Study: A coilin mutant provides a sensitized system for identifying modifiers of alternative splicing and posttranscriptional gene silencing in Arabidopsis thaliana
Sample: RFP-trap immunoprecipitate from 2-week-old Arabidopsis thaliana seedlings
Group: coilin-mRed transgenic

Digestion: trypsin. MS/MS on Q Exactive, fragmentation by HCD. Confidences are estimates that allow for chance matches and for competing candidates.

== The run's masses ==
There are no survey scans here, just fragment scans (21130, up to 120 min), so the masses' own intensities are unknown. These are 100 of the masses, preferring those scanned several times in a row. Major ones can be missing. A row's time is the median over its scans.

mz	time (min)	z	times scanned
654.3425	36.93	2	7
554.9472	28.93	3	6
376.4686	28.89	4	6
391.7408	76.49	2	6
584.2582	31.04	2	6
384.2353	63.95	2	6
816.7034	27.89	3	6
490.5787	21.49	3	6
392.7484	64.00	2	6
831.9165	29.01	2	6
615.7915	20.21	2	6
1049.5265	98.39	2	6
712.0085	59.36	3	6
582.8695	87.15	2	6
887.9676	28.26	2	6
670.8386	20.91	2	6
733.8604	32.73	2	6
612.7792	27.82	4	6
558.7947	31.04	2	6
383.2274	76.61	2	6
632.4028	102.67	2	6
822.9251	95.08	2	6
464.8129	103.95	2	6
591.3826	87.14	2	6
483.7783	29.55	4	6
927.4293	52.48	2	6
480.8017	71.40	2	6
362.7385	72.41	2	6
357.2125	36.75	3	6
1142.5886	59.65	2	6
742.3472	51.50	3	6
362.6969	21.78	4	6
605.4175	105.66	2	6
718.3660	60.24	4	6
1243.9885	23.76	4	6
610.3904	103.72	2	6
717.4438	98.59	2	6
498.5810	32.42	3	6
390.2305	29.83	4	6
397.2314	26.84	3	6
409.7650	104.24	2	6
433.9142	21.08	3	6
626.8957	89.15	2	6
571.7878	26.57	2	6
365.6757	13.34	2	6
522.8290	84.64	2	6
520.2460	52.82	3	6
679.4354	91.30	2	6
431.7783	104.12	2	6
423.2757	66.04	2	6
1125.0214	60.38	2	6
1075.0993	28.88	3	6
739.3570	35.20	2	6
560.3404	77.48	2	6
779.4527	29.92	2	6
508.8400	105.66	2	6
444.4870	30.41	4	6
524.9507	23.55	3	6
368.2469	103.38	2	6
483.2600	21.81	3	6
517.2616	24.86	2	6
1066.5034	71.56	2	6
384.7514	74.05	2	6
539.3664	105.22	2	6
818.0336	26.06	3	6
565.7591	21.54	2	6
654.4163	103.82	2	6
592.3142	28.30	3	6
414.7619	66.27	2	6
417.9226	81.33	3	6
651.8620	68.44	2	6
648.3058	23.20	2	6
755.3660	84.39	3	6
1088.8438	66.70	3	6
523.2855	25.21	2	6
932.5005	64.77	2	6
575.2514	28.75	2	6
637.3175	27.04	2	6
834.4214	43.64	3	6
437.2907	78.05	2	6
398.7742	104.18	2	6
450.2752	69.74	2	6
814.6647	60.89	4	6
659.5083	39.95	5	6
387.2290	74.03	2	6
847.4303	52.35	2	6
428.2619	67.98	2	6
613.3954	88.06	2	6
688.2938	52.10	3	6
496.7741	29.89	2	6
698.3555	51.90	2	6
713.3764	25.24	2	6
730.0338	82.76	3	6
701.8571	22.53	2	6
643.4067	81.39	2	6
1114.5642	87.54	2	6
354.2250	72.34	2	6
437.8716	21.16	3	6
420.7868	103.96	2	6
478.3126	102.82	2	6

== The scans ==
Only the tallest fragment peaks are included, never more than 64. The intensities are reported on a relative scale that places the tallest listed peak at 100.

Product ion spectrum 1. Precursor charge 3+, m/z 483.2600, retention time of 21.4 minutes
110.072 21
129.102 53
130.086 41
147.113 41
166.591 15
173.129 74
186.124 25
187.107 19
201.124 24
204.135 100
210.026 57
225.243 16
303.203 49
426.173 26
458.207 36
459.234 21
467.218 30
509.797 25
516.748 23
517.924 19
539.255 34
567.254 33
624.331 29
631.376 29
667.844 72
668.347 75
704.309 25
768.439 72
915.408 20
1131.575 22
First choice: LSGGDHIHAGTVVGK
Match probability: 0.99
What each peak is:
y1	147.113
y2	204.135
y3	303.203
y7	631.376
y8	768.439
y10 2+	509.797
y13 2+	624.331
y14 2+	667.844
b2	201.124
b6	567.254
y1-H2O	129.102
y1-NH3	130.086
y2-H2O	186.124
y2-NH3	187.107
a2	173.129
a6	539.255
H immonium	110.072
y14 2+ isotope	668.347

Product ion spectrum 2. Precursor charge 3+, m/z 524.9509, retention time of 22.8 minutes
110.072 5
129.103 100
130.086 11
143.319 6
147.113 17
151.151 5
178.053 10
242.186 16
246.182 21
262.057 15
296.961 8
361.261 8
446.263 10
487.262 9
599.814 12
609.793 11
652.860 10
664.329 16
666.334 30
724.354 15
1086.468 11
First choice: KLIADNC(cam)ASKEPVK
Match probability: 0.90
What each peak is:
y1	147.113
y2	246.182
y11 2+	609.793
y12 2+	666.334
b2	242.186
y1-H2O	129.103
y1-NH3	130.086

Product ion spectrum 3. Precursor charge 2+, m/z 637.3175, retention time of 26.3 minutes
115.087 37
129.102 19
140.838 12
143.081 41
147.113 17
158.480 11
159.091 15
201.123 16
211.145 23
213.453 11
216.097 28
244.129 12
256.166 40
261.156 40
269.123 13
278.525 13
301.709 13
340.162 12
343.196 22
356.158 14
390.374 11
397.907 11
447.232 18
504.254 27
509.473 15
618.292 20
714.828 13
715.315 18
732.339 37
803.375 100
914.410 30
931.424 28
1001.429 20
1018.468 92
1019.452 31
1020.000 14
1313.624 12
First choice: AALSQANNGWNK
Match probability: 0.99
What each peak is:
y1	147.113
y2	261.156
y3	447.232
y4	504.254
y5	618.292
y6	732.339
y7	803.375
y8	931.424
y9	1018.468
b2	143.081
b3	256.166
b4	343.196
y1-H2O	129.102
y2-NH3	244.129
y6-NH3	715.315
y8-NH3	914.410
y9-NH3	1001.429
a2	115.087
int. LS	201.123
int. SQ	216.097
W immonium	159.091

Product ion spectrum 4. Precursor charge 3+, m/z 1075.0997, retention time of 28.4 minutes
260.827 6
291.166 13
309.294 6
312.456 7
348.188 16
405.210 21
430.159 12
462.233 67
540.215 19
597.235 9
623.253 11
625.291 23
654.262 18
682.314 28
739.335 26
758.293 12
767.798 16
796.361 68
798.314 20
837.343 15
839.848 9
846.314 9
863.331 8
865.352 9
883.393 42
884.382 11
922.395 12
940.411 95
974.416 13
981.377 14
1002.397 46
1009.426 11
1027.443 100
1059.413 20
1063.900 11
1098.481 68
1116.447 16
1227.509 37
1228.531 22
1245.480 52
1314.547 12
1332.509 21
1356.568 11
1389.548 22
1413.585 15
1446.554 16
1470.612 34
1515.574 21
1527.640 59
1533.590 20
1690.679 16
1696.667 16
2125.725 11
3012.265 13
First choice: GGSGGSHGGGSGFGGESGGSYGGGEEASGSGGGYGGGSGK
Match probability: 0.99
What each peak is:
y3	291.166
y4	348.188
y5	405.210
y6	462.233
y7	625.291
y8	682.314
y9	739.335
y10	796.361
y11	883.393
y12	940.411
y13	1027.443
y14	1098.481
y15	1227.509
y16	1356.568
y17	1413.585
y18	1470.612
y19	1527.640
y20	1690.679
b7	540.215
b8	597.235
b9	654.262
b11	798.314
b13	1002.397
b14	1059.413
b15	1116.447
b16	1245.480
b16 2+	623.253
b17	1332.509
b18	1389.548
b19	1446.554
b20	1533.590
b21	1696.667
y12-H2O	922.395
y13-H2O	1009.426
y20-NH3 2+	837.343
y24-NH3 2+	981.377
b20-H2O	1515.574
b20-H2O 2+	758.293

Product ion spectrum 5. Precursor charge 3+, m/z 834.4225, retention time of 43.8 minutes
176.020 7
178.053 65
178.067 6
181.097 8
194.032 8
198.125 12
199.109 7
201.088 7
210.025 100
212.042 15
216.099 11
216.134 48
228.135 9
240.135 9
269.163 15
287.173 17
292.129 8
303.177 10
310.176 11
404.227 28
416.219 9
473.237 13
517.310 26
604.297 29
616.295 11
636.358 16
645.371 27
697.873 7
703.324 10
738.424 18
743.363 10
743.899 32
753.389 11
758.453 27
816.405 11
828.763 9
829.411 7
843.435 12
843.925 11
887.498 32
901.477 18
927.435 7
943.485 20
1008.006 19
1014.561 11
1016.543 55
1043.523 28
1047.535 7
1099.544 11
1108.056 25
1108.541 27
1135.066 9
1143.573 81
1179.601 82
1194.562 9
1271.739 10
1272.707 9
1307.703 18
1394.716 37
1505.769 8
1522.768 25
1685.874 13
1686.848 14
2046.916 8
First choice: SKAEAESLYQSKYEELQITAGR
Match probability: 0.99
What each peak is:
y3	303.177
y4	404.227
y5	517.310
y6	645.371
y7	758.453
y8	887.498
y9	1016.543
y10	1179.601
y11	1307.703
y12	1394.716
y12 2+	697.873
y13	1522.768
y14	1685.874
y14 2+	843.435
y16 2+	943.485
y17 2+	1008.006
y18 2+	1043.523
y19 2+	1108.056
y20 2+	1143.573
b2	216.134
b3	287.173
b4	416.219
b6	616.295
b7	703.324
b8	816.405
b11	1194.562
b13 2+	743.363
y13-NH3	1505.769
y13-NH3 2+	753.389
y19-NH3 2+	1099.544
y20-NH3 2+	1135.066
b2-H2O	198.125
b2-NH3	199.109
b3-H2O	269.163
prec-NH3 3+	828.763
int. AE	201.088
int. QS	216.099
int. YQ	292.129

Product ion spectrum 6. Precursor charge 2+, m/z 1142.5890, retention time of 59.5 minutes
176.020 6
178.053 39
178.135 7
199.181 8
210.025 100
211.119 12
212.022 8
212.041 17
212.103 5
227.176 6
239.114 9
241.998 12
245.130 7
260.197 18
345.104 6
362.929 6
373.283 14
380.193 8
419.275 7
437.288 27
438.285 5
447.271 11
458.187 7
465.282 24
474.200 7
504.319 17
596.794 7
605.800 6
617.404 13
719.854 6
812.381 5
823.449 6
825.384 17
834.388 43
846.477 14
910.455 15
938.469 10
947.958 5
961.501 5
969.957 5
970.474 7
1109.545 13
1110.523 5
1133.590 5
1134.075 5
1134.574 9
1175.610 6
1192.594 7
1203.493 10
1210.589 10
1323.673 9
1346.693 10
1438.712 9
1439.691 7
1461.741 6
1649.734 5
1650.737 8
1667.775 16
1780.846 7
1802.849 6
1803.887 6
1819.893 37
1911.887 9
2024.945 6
First choice: IITHPNFN(deam)GNTLDNDIMLIK
Match probability: 0.99
What each peak is:
y2	260.197
y3	373.283
y4	504.319
y5	617.404
y7	846.477
y8	961.501
y12	1346.693
y13	1461.741
y16	1819.893
y16 2+	910.455
b2	227.176
b4	465.282
b7	823.449
b8	938.469
b10	1109.545
b11	1210.589
b11 2+	605.800
b12	1323.673
b13	1438.712
b13 2+	719.854
b15	1667.775
b15 2+	834.388
b16	1780.846
b17	1911.887
b18	2024.945
y16-NH3	1802.849
y17-H2O 2+	969.957
y17-NH3 2+	970.474
b4-H2O	447.271
b11-H2O	1192.594
b11-H2O 2+	596.794
b15-H2O	1649.734
b15-NH3	1650.737
b15-H2O 2+	825.384
a2	199.181
a4	437.288
prec-H2O 2+	1133.590
prec-NH3 2+	1134.075
int. TH-CO	211.119
int. PN	212.103
int. TH	239.114
int. IM	245.130
int. DND	345.104
int. LDND	458.187
int. PNFN(deam)	474.200
prec-NH3 2+ isotope	1134.574

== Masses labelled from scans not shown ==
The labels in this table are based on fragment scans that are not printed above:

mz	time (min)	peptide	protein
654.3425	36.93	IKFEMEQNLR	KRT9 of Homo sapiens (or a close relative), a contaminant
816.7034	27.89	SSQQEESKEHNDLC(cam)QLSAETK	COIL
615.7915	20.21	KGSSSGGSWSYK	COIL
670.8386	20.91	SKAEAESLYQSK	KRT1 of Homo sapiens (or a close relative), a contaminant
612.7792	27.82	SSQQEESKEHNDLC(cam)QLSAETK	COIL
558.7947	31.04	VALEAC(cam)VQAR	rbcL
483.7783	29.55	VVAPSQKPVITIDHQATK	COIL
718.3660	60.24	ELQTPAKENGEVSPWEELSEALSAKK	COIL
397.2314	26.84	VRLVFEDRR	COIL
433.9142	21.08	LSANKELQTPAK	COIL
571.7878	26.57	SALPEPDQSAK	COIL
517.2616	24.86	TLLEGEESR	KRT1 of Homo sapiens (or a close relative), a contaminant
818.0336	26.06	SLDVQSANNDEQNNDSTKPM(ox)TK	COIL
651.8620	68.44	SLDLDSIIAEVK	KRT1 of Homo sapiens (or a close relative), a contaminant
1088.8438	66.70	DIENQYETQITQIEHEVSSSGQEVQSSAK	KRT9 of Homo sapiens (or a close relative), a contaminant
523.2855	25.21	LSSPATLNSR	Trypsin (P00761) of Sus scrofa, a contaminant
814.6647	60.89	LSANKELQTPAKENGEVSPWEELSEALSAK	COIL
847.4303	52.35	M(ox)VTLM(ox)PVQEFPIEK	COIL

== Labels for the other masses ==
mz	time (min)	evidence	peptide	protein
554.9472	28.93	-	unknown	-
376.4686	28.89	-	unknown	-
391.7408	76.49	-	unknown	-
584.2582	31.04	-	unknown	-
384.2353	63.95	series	likely an ethoxylated polymer, one of a series 44.026 Da apart in neutral mass	-
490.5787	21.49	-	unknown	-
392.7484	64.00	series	likely an ethoxylated polymer, one of a series 44.026 Da apart in neutral mass	-
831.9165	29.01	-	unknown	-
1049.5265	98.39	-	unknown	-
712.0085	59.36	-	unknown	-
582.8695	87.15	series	likely an ethoxylated polymer, one of a series 44.026 Da apart in neutral mass	-
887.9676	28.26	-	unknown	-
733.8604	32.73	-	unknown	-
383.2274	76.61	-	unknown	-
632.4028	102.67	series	likely an ethoxylated polymer, one of a series 44.026 Da apart in neutral mass	-
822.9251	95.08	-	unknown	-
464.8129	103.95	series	likely an ethoxylated polymer, one of a series 44.026 Da apart in neutral mass	-
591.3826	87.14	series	likely an ethoxylated polymer, one of a series 44.026 Da apart in neutral mass	-
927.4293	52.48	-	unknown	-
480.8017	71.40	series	likely an ethoxylated polymer, one of a series 44.026 Da apart in neutral mass	-
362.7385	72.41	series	likely an ethoxylated polymer, one of a series 44.026 Da apart in neutral mass	-
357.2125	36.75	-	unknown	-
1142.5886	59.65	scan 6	IITHPNFN(deam)GNTLDNDIMLIK	Trypsin (P00761) of Sus scrofa, a contaminant
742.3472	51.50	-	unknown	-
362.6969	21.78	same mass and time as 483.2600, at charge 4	LSGGDHIHAGTVVGK	rbcL
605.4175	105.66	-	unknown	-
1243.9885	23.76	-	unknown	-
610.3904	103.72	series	likely an ethoxylated polymer, one of a series 44.026 Da apart in neutral mass	-
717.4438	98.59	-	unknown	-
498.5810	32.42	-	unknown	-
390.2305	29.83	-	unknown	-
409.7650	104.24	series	likely an ethoxylated polymer, one of a series 44.026 Da apart in neutral mass	-
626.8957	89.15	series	likely an ethoxylated polymer, one of a series 44.026 Da apart in neutral mass	-
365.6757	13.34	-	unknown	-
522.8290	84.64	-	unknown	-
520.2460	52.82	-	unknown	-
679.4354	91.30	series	likely an ethoxylated polymer, one of a series 44.026 Da apart in neutral mass	-
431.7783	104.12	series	likely an ethoxylated polymer, one of a series 44.026 Da apart in neutral mass	-
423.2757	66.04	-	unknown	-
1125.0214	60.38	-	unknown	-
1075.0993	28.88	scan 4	GGSGGSHGGGSGFGGESGGSYGGGEEASGSGGGYGGGSGK	KRT9 of Homo sapiens (or a close relative), a contaminant
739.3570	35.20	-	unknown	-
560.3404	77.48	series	likely an ethoxylated polymer, one of a series 44.026 Da apart in neutral mass	-
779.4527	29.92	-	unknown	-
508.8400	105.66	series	likely an ethoxylated polymer, one of a series 44.026 Da apart in neutral mass	-
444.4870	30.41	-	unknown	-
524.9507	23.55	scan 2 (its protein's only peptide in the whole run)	KLIADNC(cam)ASKEPVK	ANTR1 (rests on one peptide)
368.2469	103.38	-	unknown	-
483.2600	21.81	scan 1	LSGGDHIHAGTVVGK	rbcL
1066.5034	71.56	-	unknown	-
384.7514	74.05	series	likely an ethoxylated polymer, one of a series 44.026 Da apart in neutral mass	-
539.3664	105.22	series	likely an ethoxylated polymer, one of a series 44.026 Da apart in neutral mass	-
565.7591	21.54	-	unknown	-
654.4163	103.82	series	likely an ethoxylated polymer, one of a series 44.026 Da apart in neutral mass	-
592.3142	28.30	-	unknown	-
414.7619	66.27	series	likely an ethoxylated polymer, one of a series 44.026 Da apart in neutral mass	-
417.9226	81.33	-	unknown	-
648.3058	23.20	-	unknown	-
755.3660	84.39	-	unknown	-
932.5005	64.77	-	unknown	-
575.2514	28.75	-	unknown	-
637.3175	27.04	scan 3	AALSQANNGWNK	COIL
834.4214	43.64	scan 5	SKAEAESLYQSKYEELQITAGR	KRT1 of Homo sapiens (or a close relative), a contaminant
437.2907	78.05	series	likely an ethoxylated polymer, one of a series 44.026 Da apart in neutral mass	-
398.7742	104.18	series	likely an ethoxylated polymer, one of a series 44.026 Da apart in neutral mass	-
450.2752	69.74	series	likely an ethoxylated polymer, one of a series 44.026 Da apart in neutral mass	-
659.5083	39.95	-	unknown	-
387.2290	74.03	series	likely an ethoxylated polymer, one of a series 44.026 Da apart in neutral mass	-
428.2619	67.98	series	likely an ethoxylated polymer, one of a series 44.026 Da apart in neutral mass	-
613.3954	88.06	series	likely an ethoxylated polymer, one of a series 44.026 Da apart in neutral mass	-
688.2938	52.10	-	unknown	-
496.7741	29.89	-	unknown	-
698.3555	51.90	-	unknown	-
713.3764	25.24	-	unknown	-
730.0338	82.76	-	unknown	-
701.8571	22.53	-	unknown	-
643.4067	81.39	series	likely an ethoxylated polymer, one of a series 44.026 Da apart in neutral mass	-
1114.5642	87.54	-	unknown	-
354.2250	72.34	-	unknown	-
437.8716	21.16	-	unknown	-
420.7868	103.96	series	likely an ethoxylated polymer, one of a series 44.026 Da apart in neutral mass	-
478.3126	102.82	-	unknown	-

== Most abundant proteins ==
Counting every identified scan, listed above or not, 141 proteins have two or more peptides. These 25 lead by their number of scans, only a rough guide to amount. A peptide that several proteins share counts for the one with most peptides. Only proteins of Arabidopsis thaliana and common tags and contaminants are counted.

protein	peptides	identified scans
Coilin (COIL, Q8RWK8)	60	466
Keratin, type II cytoskeletal 1 (KRT1, P04264, Homo sapiens), a common contaminant	49	300
Keratin, type I cytoskeletal 9 (KRT9, P35527, Homo sapiens), a common contaminant	43	232
Keratin, type I cytoskeletal 10 (KRT10, P13645, Homo sapiens), a common contaminant	35	179
Trypsin (P00761, Sus scrofa), a common contaminant	18	159
Keratin, type I cytoskeletal 16 (KRT16, P08779, Homo sapiens), a common contaminant	33	124
Ribulose bisphosphate carboxylase large chain (rbcL, O03042)	31	117
Keratin, type II cytoskeletal 6A (KRT6A, P02538, Homo sapiens), a common contaminant	29	78
Beta carbonic anhydrase 1, chloroplastic (BCA1, P27140)	15	71
ATP synthase subunit alpha, chloroplastic (atpA, P56757)	19	68
Keratin, type II cytoskeletal 2 epidermal (KRT2, P35908, Homo sapiens), a common contaminant	24	51
Glyceraldehyde-3-phosphate dehydrogenase GAPC2, cytosolic (GAPC2, Q9FX54)	18	51
Keratin, type I cytoskeletal 14 (KRT14, P02533, Homo sapiens), a common contaminant	16	50
Elongation factor Tu, chloroplastic (TUFA, P17745)	15	43
Bifunctional monothiol glutaredoxin-S16, chloroplastic (GRXS16, Q8H7F6)	13	37
Ribulose bisphosphate carboxylase small subunit 2B, chloroplastic (RBCS-2B, P10797) (or a close relative)	15	35
Ribulose bisphosphate carboxylase/oxygenase activase, chloroplastic (RCA, P10896)	15	34
Keratin, type II cytoskeletal 5 (KRT5, P13647, Homo sapiens), a common contaminant	16	33
Subtilisin-like protease SBT1.6 (SBT1.6, O49607)	18	32
Ubiquitin-ribosomal protein eS31y fusion protein (RPS27AB, P59232)	12	31
Heat shock 70 kDa protein 1 (HSP70-1, P22953)	15	30
Glyceraldehyde-3-phosphate dehydrogenase GAPB, chloroplastic (GAPB, P25857)	14	27
Large ribosomal subunit protein uL29z (RPL35A, Q9SF53)	7	21
Catalase-3 (CAT3, Q42547)	7	19
Tubulin beta-3 chain (TUBB3, Q9ASR0)	13	17